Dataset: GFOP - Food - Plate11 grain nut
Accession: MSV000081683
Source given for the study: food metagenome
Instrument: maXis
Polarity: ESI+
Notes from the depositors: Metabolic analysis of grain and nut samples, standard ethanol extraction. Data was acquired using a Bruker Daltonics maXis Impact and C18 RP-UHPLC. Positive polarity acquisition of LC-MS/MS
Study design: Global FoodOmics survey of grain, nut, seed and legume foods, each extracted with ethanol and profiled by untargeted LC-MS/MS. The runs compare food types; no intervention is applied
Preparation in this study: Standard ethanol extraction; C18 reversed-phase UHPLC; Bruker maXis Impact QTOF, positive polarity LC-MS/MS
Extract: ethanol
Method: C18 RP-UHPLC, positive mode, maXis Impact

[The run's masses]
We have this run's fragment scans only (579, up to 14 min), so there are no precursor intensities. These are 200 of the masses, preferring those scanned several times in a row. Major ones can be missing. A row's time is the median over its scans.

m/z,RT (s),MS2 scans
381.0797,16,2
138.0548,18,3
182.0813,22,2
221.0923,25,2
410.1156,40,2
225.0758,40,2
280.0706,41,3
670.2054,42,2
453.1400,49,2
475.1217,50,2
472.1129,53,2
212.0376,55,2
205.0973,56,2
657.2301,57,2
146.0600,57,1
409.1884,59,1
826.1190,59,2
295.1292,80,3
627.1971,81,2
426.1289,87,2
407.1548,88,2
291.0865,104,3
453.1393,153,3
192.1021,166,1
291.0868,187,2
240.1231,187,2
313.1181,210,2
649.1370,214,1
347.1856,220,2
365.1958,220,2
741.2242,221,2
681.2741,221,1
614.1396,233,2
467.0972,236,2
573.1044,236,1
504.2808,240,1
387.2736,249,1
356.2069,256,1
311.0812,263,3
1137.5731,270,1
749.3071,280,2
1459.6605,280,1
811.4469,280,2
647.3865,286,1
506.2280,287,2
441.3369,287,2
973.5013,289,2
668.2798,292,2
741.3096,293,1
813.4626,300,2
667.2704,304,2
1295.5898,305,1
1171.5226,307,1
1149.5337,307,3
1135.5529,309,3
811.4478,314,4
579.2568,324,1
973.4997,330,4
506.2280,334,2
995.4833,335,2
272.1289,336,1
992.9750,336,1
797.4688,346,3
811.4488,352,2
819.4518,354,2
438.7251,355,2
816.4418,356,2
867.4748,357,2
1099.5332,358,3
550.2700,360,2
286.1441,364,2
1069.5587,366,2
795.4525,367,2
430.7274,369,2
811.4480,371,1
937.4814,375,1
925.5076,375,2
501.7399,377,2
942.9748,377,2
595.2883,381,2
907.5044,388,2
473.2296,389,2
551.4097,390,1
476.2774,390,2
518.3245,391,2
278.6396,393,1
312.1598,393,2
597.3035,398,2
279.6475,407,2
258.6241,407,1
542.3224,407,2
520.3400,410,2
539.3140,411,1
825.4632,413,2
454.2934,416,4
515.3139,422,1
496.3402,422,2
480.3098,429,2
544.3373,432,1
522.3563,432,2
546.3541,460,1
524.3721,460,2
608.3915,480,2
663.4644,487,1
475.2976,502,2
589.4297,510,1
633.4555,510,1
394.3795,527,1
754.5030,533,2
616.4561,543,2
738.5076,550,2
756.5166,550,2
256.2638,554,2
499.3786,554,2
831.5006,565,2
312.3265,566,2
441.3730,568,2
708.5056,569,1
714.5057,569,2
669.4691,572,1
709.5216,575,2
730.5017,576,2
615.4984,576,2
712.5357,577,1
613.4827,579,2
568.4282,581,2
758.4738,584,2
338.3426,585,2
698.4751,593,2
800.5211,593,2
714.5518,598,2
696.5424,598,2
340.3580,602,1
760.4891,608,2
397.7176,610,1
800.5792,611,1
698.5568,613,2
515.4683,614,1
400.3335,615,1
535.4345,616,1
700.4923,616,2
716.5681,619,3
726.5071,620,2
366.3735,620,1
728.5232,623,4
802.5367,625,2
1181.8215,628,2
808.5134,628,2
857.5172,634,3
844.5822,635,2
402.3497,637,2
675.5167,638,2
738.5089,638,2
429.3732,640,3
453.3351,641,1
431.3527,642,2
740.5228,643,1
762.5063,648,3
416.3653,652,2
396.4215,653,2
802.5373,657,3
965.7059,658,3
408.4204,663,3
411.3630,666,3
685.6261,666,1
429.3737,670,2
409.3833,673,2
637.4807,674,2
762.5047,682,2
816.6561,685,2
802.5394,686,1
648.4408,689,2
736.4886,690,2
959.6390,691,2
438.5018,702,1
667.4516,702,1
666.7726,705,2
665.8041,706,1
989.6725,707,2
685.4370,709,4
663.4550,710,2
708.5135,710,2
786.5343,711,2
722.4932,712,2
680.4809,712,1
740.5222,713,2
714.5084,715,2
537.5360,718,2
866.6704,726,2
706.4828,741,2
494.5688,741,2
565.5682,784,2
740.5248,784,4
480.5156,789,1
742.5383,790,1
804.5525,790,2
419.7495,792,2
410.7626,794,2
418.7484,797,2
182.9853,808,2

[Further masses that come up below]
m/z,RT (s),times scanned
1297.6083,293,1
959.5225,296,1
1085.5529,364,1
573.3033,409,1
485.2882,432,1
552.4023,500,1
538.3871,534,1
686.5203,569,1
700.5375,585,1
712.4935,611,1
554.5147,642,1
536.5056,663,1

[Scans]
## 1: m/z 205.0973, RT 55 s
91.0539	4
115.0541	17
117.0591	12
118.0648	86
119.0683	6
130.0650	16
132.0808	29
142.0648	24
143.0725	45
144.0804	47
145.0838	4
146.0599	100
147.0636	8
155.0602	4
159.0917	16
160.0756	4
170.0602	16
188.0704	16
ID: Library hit: Tryptophan; C11H12N2O2; [M+H]+; NC(Cc1c[nH]c2ccccc12)C(=O)O. Compound class: Indoles and derivatives.
Assigned peaks: 91.0539 = C7H7+; 115.0541 = C9H7+; 118.0648 = C8H8N+; 130.0650 = C9H8N+ indolylmethyl (quinolinium); 132.0808 = C9H10N+; 142.0648 = C10H8N+; 143.0725 = C10H9N+•; 144.0804 = C10H10N+; 146.0599 = C9H8NO+; 159.0917 = C10H11N2+ tryptophan immonium; 170.0602 = C11H8NO+; 188.0704 = C11H10NO2+

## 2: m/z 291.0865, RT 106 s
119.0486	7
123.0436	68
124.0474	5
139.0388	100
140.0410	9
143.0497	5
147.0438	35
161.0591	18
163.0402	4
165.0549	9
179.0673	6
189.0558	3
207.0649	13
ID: [M+H]+ of epicatechin (C15H14O6); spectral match. Oc1cc(O)c2c(c1)OC(c1ccc(O)c(O)c1)C(O)C2 Alternative with the same formula: 3`,4,4`,5,7-Pentahydroxyflavan (Oc1cc(O)c2c(c1)OC(c1ccc(O)c(O)c1)CC2O). Class: Phenylpropanoids and polyketides > Flavonoids.
Assigned peaks: 119.0486 = C8H7O+; 123.0436 = C7H7O2+; 139.0388 = C7H7O3+; 143.0497 = C10H7O+; 147.0438 = C9H7O2+; 161.0591 = C10H9O2+; 165.0549 = C9H9O3+; 207.0649 = C11H11O4+

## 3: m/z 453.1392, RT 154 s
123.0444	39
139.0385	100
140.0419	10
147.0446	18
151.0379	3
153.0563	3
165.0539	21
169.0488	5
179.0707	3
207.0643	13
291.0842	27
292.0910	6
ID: [M+H]+ of C21H24O11; a weak lead is Catechin 7-O-glucopyranoside, OCC1OC(Oc2cc(O)c3c(c2)OC(c2ccc(O)c(O)c2)C(O)C3)C(O)C(O)C1O or something close to it. Confidence 0.53. Likely class: Flavonoids.
Assigned peaks: 123.0444 = C7H7O2+; 139.0385 = C7H7O3+; 147.0446 = C9H7O2+; 165.0539 = C9H9O3+; 169.0488 = C8H9O4+; 207.0643 = C11H11O4+
Candidates for C21H24O11 [M+H]+, with the chance of each: Catechin 7-O-glucopyranoside, OCC1OC(Oc2cc(O)c3c(c2)OC(c2ccc(O)c(O)c2)C(O)C3)C(O)C(O)C1O: 32%; Catechin-5-O-glucoside, OCC1OC(Oc2cc(O)cc3c2CC(O)C(c2ccc(O)c(O)c2)O3)C(O)C(O)C1O: 17%; Catechin 4'-O-glucopyranoside, OCC1OC(Oc2ccc(C3Oc4cc(O)cc(O)c4CC3O)cc2O)C(O)C(O)C1O: 7%; Catechin 3'-glucoside, OCC1OC(Oc2cc(C3Oc4cc(O)cc(O)c4CC3O)ccc2O)C(O)C(O)C1O: 5%; none of these: 39%

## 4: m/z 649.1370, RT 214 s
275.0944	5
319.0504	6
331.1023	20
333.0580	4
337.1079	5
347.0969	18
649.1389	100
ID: [M+Na]+ of C27H30O17; a weak lead is Quercetin 3-gentiobioside, O=c1c(OC2OC(COC3OC(CO)C(O)C(O)C3O)C(O)C(O)C2O)c(-c2ccc(O)c(O)c2)oc2cc(O)cc(O)c12 or something close to it. Confidence 0.62.
Assigned peaks: 319.0504 = C8H15O13+; 331.1023 = C14H19O9+; 333.0580 = C14H14NaO8+; 337.1079 = C20H17O5+; 347.0969 = C14H19O10+; 649.1389 = C27H30NaO17+ precursor

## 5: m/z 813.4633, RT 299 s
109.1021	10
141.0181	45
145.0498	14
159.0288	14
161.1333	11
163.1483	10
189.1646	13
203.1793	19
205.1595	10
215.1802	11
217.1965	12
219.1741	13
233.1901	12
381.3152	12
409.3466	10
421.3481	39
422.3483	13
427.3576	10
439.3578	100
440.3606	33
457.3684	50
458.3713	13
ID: [M+H]+ of C42H68O15; a weak lead is Kudzusaponin SA1, CC1(C)CC2C3=CCC4C5(C)CCC(OC6OC(C(=O)O)C(O)C(O)C6OC6OC(CO)C(O)C(O)C6O)C(C)(CO)C5CCC4(C)C3(C)CCC2(C)C(O)C1O or something close to it. Confidence 0.52.
Assigned peaks: 109.1021 = C8H13+; 141.0181 = C6H5O4+; 145.0498 = C6H9O4+; 159.0288 = C6H7O5+; 161.1333 = C12H17+; 163.1483 = C12H19+; 189.1646 = C14H21+; 203.1793 = C15H23+; 205.1595 = C14H21O+; 215.1802 = C16H23+; 219.1741 = C15H23O+; 233.1901 = C16H25O+; 381.3152 = C27H41O+; 409.3466 = C29H45O+; 421.3481 = C30H45O+; 427.3576 = C29H47O2+; 439.3578 = C30H47O2+; 457.3684 = C30H49O3+
Candidates for C42H68O15 [M+H]+, with the chance of each: Kudzusaponin SA1, CC1(C)CC2C3=CCC4C5(C)CCC(OC6OC(C(=O)O)C(O)C(O)C6OC6OC(CO)C(O)C(O)C6O)C(C)(CO)C5CCC4(C)C3(C)CCC2(C)C(O)C1O: 35%; CC1(CO)CCC2(CO)C(O)CC3(C)C(=CCC4C5(C)CCC(OC6OC(C(=O)O)C(O)C(OC7OC(CO)C(O)C(O)C7O)C6O)C(C)(C)C5CCC43C)C2C1: 4%; CC1(CO)CC(O)C2(C)CCC3(C)C(=CCC4C5(C)CCC(OC6OC(C(=O)O)C(O)C(O)C6OC6OC(CO)C(O)C(O)C6O)C(C)(CO)C5CCC43C)C2C1: 4%; none of these: 57%

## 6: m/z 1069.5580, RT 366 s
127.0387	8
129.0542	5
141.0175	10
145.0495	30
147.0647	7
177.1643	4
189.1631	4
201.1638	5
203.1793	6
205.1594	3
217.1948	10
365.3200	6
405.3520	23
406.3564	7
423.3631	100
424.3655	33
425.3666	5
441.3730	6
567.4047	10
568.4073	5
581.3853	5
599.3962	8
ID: [M+H]+ of C54H84O21; probably Soyasaponin bg, CC1=C(O)C(=O)CC(OC2CC(C)(C)CC3C4=CCC5C6(C)CCC(OC7OC(C(=O)O)C(O)C(O)C7OC7OC(CO)C(O)C(O)C7OC7OC(C)C(O)C(O)C7O)C(C)(CO)C6CCC5(C)C4(C)CCC23C)O1 or a near isomer. Confidence 0.72.
Assigned peaks: 127.0387 = C6H7O3+; 129.0542 = C6H9O3+; 141.0175 = C6H5O4+; 145.0495 = C6H9O4+; 147.0647 = C6H11O4+; 201.1638 = C15H21+; 203.1793 = C15H23+; 217.1948 = C16H25+; 365.3200 = C27H41+; 405.3520 = C30H45+; 423.3631 = C30H47O+; 441.3730 = C30H49O2+; 599.3962 = C36H55O7+

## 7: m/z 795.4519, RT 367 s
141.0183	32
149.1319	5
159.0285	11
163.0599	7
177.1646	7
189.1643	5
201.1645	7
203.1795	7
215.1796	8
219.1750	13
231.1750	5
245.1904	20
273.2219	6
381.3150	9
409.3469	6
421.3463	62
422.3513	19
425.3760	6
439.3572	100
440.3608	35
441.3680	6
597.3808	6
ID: [M+H]+ of C42H66O14; probably CC1(C)CC(=O)C2(C)CCC3(C)C(=CCC4C5(C)CCC(OC6OC(C(=O)O)C(O)C(O)C6OC6OC(CO)C(O)C(O)C6O)C(C)(CO)C5CCC43C)C2C1 or a near isomer. Confidence 0.87.
Assigned peaks: 141.0183 = C6H5O4+; 149.1319 = C11H17+; 159.0285 = C6H7O5+; 163.0599 = C6H11O5+; 177.1646 = C13H21+; 189.1643 = C14H21+; 201.1645 = C15H21+; 203.1795 = C15H23+; 215.1796 = C16H23+; 219.1750 = C15H23O+; 231.1750 = C16H23O+; 245.1904 = C17H25O+; 273.2219 = C19H29O+; 381.3150 = C27H41O+; 409.3469 = C29H45O+; 421.3463 = C30H45O+; 439.3572 = C30H47O2+; 597.3808 = C36H53O7+

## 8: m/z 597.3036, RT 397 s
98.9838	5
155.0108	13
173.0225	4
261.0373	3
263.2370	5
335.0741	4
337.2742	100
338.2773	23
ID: Tentatively the lipid LPI 18:2 (C27H49O12P, [M+H]+). Confidence 0.67.
Assigned peaks: 98.9838 = H4O4P+; 155.0108 = C3H8O5P+; 263.2370 = C18H31O+; 335.0741 = C9H20O11P+; 337.2742 = C21H37O3+

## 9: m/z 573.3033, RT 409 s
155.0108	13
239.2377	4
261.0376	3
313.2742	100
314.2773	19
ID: Probably LPI 16:0, C25H49O12P, as [M+H]+. Confidence 0.90.
Assigned peaks: 155.0108 = C3H8O5P+; 313.2742 = C19H37O3+

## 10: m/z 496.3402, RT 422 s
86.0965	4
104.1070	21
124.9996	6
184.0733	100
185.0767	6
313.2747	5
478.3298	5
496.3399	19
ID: Fragments are those of a lysophosphatidylcholine. Mass fits LPC 16:0, C24H50NO7P, as [M+H]+. The spectrum gives chain length, not branching or attachment site.
Assigned peaks: 104.1070 = C5H14NO+; 124.9996 = C2H6O4P+; 184.0733 = C5H15NO4P+; 313.2747 = C19H37O3+; 478.3298 = C24H49NO6P+; 496.3399 = C24H51NO7P+ precursor

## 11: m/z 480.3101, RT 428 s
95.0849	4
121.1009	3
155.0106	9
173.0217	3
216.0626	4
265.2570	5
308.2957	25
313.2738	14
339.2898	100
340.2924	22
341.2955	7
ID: [M+H]+ of LPE 18:1, C23H46NO7P (rule-based lipid annotation).
Assigned peaks: 95.0849 = C7H11+; 155.0106 = C3H8O5P+; 216.0626 = C5H15NO6P+; 308.2957 = C20H38NO+; 313.2738 = C19H37O3+; 339.2898 = C21H39O3+

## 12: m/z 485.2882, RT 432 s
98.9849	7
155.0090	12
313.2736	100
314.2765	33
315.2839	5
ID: Tentatively the lipid LPG 16:0 (C22H45O9P, [M+H]+). Confidence 0.57.
Assigned peaks: 98.9849 = H4O4P+; 313.2736 = C19H37O3+

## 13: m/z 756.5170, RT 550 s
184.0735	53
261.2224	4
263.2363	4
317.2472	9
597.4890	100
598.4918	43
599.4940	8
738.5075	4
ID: Tentatively the lipid PE 36:4;O (C41H74NO9P, [M+H]+). Confidence 0.61.
Assigned peaks: 184.0735 = C5H15NO4P+; 317.2472 = C21H33O2+; 597.4890 = C39H65O4+

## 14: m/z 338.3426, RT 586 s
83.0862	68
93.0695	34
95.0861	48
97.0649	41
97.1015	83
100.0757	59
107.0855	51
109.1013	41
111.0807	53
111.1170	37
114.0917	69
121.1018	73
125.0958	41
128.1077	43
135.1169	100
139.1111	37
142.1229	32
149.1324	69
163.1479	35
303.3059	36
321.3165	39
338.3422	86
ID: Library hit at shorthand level: FA 22:1 amide | C22H43NO | [M+H]+. Compound class: fatty acid amide.
Assigned peaks: 83.0862 = C6H11+; 93.0695 = C7H9+; 95.0861 = C7H11+; 97.0649 = C6H9O+; 97.1015 = C7H13+; 100.0757 = C5H10NO+; 107.0855 = C8H11+; 109.1013 = C8H13+; 111.0807 = C7H11O+; 111.1170 = C8H15+; 114.0917 = C6H12NO+; 121.1018 = C9H13+; 125.0958 = C8H13O+; 128.1077 = C7H14NO+; 135.1169 = C10H15+; 139.1111 = C9H15O+; 142.1229 = C8H16NO+; 149.1324 = C11H17+; 163.1479 = C12H19+; 321.3165 = C22H41O+; 338.3422 = C22H44NO+ precursor

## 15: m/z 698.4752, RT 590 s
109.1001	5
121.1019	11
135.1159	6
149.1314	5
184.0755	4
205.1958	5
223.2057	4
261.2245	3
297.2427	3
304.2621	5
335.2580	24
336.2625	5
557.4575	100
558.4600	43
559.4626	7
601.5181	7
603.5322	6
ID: phosphatidylethanolamine; PE 33:4; C38H68NO8P; [M+H]+. Sum composition; the individual chains are not resolved.
Assigned peaks: 121.1019 = C9H13+; 135.1159 = C10H15+; 205.1958 = C15H25+; 335.2580 = C21H35O3+; 557.4575 = C36H61O4+

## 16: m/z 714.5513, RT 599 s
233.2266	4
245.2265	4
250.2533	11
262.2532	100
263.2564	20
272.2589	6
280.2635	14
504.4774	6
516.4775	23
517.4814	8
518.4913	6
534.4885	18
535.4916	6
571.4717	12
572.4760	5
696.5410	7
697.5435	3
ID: Tentatively the lipid HexCer 34:2;O3 (C40H75NO9, [M+H]+). Confidence 0.53.
Assigned peaks: 233.2266 = C17H29+; 250.2533 = C17H32N+; 262.2532 = C18H32N+; 272.2589 = C16H34NO2+; 280.2635 = C18H34NO+; 504.4774 = C33H62NO2+; 516.4775 = C34H62NO2+; 518.4913 = C34H64NO2+; 534.4885 = C34H64NO3+; 571.4717 = C37H63O4+; 696.5410 = C40H74NO8+

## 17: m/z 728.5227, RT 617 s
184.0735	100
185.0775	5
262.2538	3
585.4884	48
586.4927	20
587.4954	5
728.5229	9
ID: PC 32:3, C40H74NO8P, [M+H]+; phosphatidylcholine by its class-specific fragments.
Assigned peaks: 184.0735 = C5H15NO4P+; 585.4884 = C38H65O4+; 728.5229 = C40H75NO8P+ precursor

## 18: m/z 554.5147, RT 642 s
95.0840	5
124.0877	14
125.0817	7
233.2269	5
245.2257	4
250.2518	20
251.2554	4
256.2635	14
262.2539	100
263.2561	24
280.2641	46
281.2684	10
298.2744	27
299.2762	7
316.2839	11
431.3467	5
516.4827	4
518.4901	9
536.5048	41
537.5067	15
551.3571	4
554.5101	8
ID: Tentatively the lipid Cer 34:1;O3 (C34H67NO4, [M+H]+). Confidence 0.60.
Assigned peaks: 233.2269 = C17H29+; 256.2635 = C16H34NO+; 262.2539 = C18H32N+; 280.2641 = C18H34NO+; 298.2744 = C18H36NO2+; 316.2839 = C18H38NO3+; 536.5048 = C34H66NO3+; 554.5101 = C34H68NO4+ precursor

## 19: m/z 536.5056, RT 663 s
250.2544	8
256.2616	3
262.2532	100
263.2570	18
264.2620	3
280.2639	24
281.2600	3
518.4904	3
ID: Tentatively the lipid Cer 34:2;O2 (C34H65NO3, [M+H]+). Another ion of the same compound would help confirm this. Confidence 0.53.
Assigned peaks: 262.2532 = C18H32N+; 280.2639 = C18H34NO+

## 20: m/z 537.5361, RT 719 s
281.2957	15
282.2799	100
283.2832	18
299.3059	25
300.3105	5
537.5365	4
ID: [M+H]+ of C34H68N2O2; a weak lead is N-[2-(hexadecanoylamino)ethyl]hexadecanamide, CCCCCCCCCCCCCCCC(=O)NCCNC(=O)CCCCCCCCCCCCCCC or something close to it. Confidence 0.68. Likely class: Fatty Acyls.
Assigned peaks: 281.2957 = C18H37N2+; 282.2799 = C18H36NO+; 299.3059 = C18H39N2O+; 537.5365 = C34H69N2O2+ precursor

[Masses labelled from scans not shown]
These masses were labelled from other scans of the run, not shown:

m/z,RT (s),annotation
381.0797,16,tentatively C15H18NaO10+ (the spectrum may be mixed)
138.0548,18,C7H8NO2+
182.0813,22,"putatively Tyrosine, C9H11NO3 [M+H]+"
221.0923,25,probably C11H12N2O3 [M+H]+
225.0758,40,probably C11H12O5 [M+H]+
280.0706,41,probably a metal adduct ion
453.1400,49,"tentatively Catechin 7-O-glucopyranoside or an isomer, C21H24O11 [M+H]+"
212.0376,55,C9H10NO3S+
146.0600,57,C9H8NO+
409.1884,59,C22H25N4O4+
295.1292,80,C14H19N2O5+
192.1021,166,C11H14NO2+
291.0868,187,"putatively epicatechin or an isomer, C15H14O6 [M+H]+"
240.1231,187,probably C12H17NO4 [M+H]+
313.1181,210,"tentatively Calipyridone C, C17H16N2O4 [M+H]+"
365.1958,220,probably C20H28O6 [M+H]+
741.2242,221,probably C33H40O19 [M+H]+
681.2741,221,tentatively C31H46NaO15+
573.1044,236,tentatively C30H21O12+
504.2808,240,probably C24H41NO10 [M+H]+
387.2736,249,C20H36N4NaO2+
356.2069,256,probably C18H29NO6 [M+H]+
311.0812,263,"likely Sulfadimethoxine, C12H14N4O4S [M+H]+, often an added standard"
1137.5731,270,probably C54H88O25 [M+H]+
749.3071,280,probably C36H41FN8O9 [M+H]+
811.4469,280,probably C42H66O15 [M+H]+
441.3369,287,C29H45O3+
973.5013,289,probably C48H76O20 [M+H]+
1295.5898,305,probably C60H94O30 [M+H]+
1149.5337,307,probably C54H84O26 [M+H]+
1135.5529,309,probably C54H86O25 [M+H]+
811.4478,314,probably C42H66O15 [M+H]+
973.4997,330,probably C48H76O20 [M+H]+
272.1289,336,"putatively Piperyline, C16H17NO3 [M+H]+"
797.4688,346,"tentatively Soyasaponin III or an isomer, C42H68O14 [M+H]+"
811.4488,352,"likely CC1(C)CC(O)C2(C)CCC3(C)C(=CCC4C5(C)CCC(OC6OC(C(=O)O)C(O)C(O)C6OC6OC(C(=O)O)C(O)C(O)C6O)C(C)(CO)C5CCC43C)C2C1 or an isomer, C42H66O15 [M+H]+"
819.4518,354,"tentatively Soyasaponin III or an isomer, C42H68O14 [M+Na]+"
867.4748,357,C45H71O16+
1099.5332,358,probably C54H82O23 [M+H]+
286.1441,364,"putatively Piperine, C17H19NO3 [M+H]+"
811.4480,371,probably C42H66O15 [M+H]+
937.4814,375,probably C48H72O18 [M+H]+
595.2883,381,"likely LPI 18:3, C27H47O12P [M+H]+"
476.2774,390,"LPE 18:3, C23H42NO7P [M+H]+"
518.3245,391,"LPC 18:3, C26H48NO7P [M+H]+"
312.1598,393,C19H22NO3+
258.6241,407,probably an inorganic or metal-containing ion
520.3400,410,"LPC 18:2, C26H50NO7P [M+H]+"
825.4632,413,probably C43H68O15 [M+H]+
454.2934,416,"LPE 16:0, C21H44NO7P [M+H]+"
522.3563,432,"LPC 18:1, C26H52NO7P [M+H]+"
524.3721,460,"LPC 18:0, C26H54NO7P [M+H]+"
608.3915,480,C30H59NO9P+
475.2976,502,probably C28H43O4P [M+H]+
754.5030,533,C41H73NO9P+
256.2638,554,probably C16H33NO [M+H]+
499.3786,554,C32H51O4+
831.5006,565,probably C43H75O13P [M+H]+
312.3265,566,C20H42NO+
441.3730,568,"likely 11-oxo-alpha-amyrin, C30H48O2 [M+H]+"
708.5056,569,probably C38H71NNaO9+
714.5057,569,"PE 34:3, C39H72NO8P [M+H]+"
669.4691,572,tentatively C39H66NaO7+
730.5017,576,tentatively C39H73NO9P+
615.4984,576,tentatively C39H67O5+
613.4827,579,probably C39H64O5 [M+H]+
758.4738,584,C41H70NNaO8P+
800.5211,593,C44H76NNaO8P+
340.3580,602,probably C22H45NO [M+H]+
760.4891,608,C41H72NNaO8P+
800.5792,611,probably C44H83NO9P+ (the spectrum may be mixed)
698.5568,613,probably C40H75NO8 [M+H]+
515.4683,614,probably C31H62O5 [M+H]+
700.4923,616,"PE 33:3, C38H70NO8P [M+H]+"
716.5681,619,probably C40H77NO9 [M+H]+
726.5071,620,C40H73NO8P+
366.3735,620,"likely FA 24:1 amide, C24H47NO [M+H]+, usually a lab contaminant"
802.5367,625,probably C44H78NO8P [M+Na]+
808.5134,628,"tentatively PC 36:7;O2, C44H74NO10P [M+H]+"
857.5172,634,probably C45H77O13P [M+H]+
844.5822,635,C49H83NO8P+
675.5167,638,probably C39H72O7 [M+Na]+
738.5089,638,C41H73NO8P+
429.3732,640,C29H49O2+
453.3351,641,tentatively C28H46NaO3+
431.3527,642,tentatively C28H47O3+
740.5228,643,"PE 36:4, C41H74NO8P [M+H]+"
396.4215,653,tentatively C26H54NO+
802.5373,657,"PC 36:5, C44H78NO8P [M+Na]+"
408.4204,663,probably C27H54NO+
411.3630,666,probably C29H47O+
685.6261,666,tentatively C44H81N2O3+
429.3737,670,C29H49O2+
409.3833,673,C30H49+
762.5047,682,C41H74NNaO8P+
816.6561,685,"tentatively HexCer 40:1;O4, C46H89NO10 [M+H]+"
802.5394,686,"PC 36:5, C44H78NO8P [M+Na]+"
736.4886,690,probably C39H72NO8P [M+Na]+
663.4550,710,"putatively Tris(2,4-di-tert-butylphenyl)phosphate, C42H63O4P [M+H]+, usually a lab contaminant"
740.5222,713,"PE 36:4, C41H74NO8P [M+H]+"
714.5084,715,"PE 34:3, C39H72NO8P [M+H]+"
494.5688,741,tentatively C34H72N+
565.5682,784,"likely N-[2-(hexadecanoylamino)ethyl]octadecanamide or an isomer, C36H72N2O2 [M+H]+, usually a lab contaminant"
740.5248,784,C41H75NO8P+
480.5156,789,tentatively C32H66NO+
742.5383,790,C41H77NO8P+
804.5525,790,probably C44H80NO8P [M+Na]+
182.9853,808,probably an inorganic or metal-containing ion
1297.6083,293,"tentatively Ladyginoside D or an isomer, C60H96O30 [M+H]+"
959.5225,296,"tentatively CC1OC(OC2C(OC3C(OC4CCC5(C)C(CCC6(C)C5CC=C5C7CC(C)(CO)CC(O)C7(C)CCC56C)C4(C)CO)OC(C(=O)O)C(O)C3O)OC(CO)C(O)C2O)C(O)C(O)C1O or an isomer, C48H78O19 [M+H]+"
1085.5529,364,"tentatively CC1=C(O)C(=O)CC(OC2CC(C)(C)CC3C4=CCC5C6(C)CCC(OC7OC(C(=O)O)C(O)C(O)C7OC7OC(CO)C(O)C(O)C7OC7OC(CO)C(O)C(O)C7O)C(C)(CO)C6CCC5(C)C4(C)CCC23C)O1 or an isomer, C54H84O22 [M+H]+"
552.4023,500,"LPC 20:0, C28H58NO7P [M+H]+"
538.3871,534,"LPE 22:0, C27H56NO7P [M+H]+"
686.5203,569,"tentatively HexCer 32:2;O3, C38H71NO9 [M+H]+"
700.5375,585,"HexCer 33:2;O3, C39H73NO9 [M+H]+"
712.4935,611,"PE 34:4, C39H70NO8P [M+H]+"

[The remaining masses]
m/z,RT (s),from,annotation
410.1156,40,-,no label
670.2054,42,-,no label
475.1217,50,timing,probably [M+Na]+ of the molecule that gives 453.1400 (tentatively Catechin 7-O-glucopyranoside or an isomer)
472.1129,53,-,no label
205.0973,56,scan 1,"putatively Tryptophan, C11H12N2O2 [M+H]+"
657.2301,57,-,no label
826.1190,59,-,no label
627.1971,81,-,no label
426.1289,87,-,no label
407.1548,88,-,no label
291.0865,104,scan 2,"putatively epicatechin or an isomer, C15H14O6 [M+H]+"
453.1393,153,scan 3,"tentatively Catechin 7-O-glucopyranoside or an isomer, C21H24O11 [M+H]+"
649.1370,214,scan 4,"tentatively Quercetin 3-gentiobioside or an isomer, C27H30O17 [M+Na]+"
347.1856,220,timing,probably [M+H-H2O]+ of the molecule that gives 365.1958 (C20H28O6)
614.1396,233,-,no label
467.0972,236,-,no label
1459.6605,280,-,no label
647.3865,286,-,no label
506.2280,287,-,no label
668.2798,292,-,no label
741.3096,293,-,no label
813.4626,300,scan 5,"tentatively Kudzusaponin SA1 or an isomer, C42H68O15 [M+H]+"
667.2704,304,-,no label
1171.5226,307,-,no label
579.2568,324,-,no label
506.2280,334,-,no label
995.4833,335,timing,probably [M+Na]+ of the molecule that gives 973.4997 (C48H76O20)
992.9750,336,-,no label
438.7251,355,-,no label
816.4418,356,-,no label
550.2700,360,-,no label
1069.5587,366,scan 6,"likely Soyasaponin bg or an isomer, C54H84O21 [M+H]+"
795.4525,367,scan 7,"likely CC1(C)CC(=O)C2(C)CCC3(C)C(=CCC4C5(C)CCC(OC6OC(C(=O)O)C(O)C(O)C6OC6OC(CO)C(O)C(O)C6O)C(C)(CO)C5CCC43C)C2C1 or an isomer, C42H66O14 [M+H]+"
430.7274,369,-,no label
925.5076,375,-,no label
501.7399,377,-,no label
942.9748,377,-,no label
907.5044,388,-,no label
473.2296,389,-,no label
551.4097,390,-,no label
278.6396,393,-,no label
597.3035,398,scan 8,"tentatively LPI 18:2, C27H49O12P [M+H]+"
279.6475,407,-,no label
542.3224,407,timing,probably [M+Na]+ of the molecule that gives 520.3400 (LPC 18:2)
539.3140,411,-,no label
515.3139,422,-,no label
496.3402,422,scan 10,"LPC 16:0, C24H50NO7P [M+H]+"
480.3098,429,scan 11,"LPE 18:1, C23H46NO7P [M+H]+"
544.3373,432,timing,probably [M+Na]+ of the molecule that gives 522.3563 (LPC 18:1)
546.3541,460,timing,probably [M+Na]+ of the molecule that gives 524.3721 (LPC 18:0)
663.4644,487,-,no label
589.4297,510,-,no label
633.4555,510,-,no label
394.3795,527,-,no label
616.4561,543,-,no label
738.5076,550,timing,probably [M+H-H2O]+ of the molecule that gives 756.5166 (tentatively PE 36:4;O)
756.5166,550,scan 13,"tentatively PE 36:4;O, C41H74NO9P [M+H]+"
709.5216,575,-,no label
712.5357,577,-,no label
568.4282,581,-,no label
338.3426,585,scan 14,"putatively FA 22:1 amide, C22H43NO [M+H]+, usually a lab contaminant"
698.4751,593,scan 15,"PE 33:4, C38H68NO8P [M+H]+"
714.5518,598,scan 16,"tentatively HexCer 34:2;O3, C40H75NO9 [M+H]+"
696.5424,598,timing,probably [M+H-H2O]+ of the molecule that gives 714.5518 (tentatively HexCer 34:2;O3)
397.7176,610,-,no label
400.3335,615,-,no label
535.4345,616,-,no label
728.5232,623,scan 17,"PC 32:3, C40H74NO8P [M+H]+"
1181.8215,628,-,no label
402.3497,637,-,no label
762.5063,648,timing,probably [M+Na]+ of the molecule that gives 740.5228 (PE 36:4)
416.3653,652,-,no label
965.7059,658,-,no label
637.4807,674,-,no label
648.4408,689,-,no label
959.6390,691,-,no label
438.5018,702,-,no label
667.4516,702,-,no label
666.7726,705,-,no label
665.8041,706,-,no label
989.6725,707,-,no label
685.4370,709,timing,"probably [M+Na]+ of the molecule that gives 663.4550 (putatively Tris(2,4-di-tert-butylphenyl)phosphate), usually a lab contaminant"
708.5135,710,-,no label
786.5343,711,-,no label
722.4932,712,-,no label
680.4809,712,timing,"probably [M+NH4]+ of the molecule that gives 663.4550 (putatively Tris(2,4-di-tert-butylphenyl)phosphate), usually a lab contaminant"
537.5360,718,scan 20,"tentatively N-[2-(hexadecanoylamino)ethyl]hexadecanamide or an isomer, C34H68N2O2 [M+H]+, usually a lab contaminant"
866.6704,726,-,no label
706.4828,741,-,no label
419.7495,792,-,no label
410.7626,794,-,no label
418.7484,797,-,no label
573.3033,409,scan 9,"likely LPI 16:0, C25H49O12P [M+H]+"
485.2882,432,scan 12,"tentatively LPG 16:0, C22H45O9P [M+H]+"
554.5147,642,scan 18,"tentatively Cer 34:1;O3, C34H67NO4 [M+H]+"
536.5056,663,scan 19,"tentatively Cer 34:2;O2, C34H65NO3 [M+H]+"

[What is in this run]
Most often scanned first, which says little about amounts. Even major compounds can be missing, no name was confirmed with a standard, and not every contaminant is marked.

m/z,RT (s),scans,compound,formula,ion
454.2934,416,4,LPE 16:0,C21H44NO7P,[M+H]+
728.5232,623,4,PC 32:3,C40H74NO8P,[M+H]+
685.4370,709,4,"putatively Tris(2,4-di-tert-butylphenyl)phosphate, usually a lab contaminant",C42H63O4P,probably [M+Na]+
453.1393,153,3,tentatively Catechin 7-O-glucopyranoside or an isomer,C21H24O11,[M+H]+
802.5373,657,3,PC 36:5,C44H78NO8P,[M+Na]+
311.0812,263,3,"likely Sulfadimethoxine, often an added standard",C12H14N4O4S,[M+H]+
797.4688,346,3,tentatively Soyasaponin III or an isomer,C42H68O14,[M+H]+
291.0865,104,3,putatively epicatechin or an isomer,C15H14O6,[M+H]+
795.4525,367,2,likely CC1(C)CC(=O)C2(C)CCC3(C)C(=CCC4C5(C)CCC(OC6OC(C(=O)O)C(O)C(O)C6OC6OC(CO)C(O)C(O)C6O)C(C)(CO)C5CCC43C)C2C1 or an isomer,C42H66O14,[M+H]+
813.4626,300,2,tentatively Kudzusaponin SA1 or an isomer,C42H68O15,[M+H]+
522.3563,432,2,LPC 18:1,C26H52NO7P,[M+H]+
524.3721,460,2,LPC 18:0,C26H54NO7P,[M+H]+
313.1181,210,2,tentatively Calipyridone C,C17H16N2O4,[M+H]+
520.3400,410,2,LPC 18:2,C26H50NO7P,[M+H]+
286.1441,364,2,putatively Piperine,C17H19NO3,[M+H]+
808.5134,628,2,tentatively PC 36:7;O2,C44H74NO10P,[M+H]+
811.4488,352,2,likely CC1(C)CC(O)C2(C)CCC3(C)C(=CCC4C5(C)CCC(OC6OC(C(=O)O)C(O)C(O)C6OC6OC(C(=O)O)C(O)C(O)C6O)C(C)(CO)C5CCC43C)C2C1 or an isomer,C42H66O15,[M+H]+
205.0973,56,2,putatively Tryptophan,C11H12N2O2,[M+H]+
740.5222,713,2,PE 36:4,C41H74NO8P,[M+H]+
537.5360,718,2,"tentatively N-[2-(hexadecanoylamino)ethyl]hexadecanamide or an isomer, usually a lab contaminant",C34H68N2O2,[M+H]+
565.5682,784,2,"likely N-[2-(hexadecanoylamino)ethyl]octadecanamide or an isomer, usually a lab contaminant",C36H72N2O2,[M+H]+
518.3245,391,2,LPC 18:3,C26H48NO7P,[M+H]+
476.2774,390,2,LPE 18:3,C23H42NO7P,[M+H]+
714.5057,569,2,PE 34:3,C39H72NO8P,[M+H]+
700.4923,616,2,PE 33:3,C38H70NO8P,[M+H]+
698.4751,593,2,PE 33:4,C38H68NO8P,[M+H]+
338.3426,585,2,"putatively FA 22:1 amide, usually a lab contaminant",C22H43NO,[M+H]+
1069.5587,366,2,likely Soyasaponin bg or an isomer,C54H84O21,[M+H]+
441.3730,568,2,likely 11-oxo-alpha-amyrin,C30H48O2,[M+H]+
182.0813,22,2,putatively Tyrosine,C9H11NO3,[M+H]+
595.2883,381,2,likely LPI 18:3,C27H47O12P,[M+H]+
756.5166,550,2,tentatively PE 36:4;O,C41H74NO9P,[M+H]+
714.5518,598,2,tentatively HexCer 34:2;O3,C40H75NO9,[M+H]+
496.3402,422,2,LPC 16:0,C24H50NO7P,[M+H]+
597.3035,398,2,tentatively LPI 18:2,C27H49O12P,[M+H]+
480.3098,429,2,LPE 18:1,C23H46NO7P,[M+H]+
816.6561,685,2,tentatively HexCer 40:1;O4,C46H89NO10,[M+H]+
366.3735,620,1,"likely FA 24:1 amide, usually a lab contaminant",C24H47NO,[M+H]+
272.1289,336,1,putatively Piperyline,C16H17NO3,[M+H]+
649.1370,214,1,tentatively Quercetin 3-gentiobioside or an isomer,C27H30O17,[M+Na]+
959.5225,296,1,tentatively CC1OC(OC2C(OC3C(OC4CCC5(C)C(CCC6(C)C5CC=C5C7CC(C)(CO)CC(O)C7(C)CCC56C)C4(C)CO)OC(C(=O)O)C(O)C3O)OC(CO)C(O)C2O)C(O)C(O)C1O or an isomer,C48H78O19,[M+H]+
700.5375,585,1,HexCer 33:2;O3,C39H73NO9,[M+H]+
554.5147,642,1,tentatively Cer 34:1;O3,C34H67NO4,[M+H]+
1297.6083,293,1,tentatively Ladyginoside D or an isomer,C60H96O30,[M+H]+
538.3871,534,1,LPE 22:0,C27H56NO7P,[M+H]+
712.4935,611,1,PE 34:4,C39H70NO8P,[M+H]+
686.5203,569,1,tentatively HexCer 32:2;O3,C38H71NO9,[M+H]+
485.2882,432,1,tentatively LPG 16:0,C22H45O9P,[M+H]+
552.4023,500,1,LPC 20:0,C28H58NO7P,[M+H]+
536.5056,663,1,tentatively Cer 34:2;O2,C34H65NO3,[M+H]+
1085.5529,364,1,tentatively CC1=C(O)C(=O)CC(OC2CC(C)(C)CC3C4=CCC5C6(C)CCC(OC7OC(C(=O)O)C(O)C(O)C7OC7OC(CO)C(O)C(O)C7OC7OC(CO)C(O)C(O)C7O)C(C)(CO)C6CCC5(C)C4(C)CCC23C)O1 or an isomer,C54H84O22,[M+H]+
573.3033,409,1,likely LPI 16:0,C25H49O12P,[M+H]+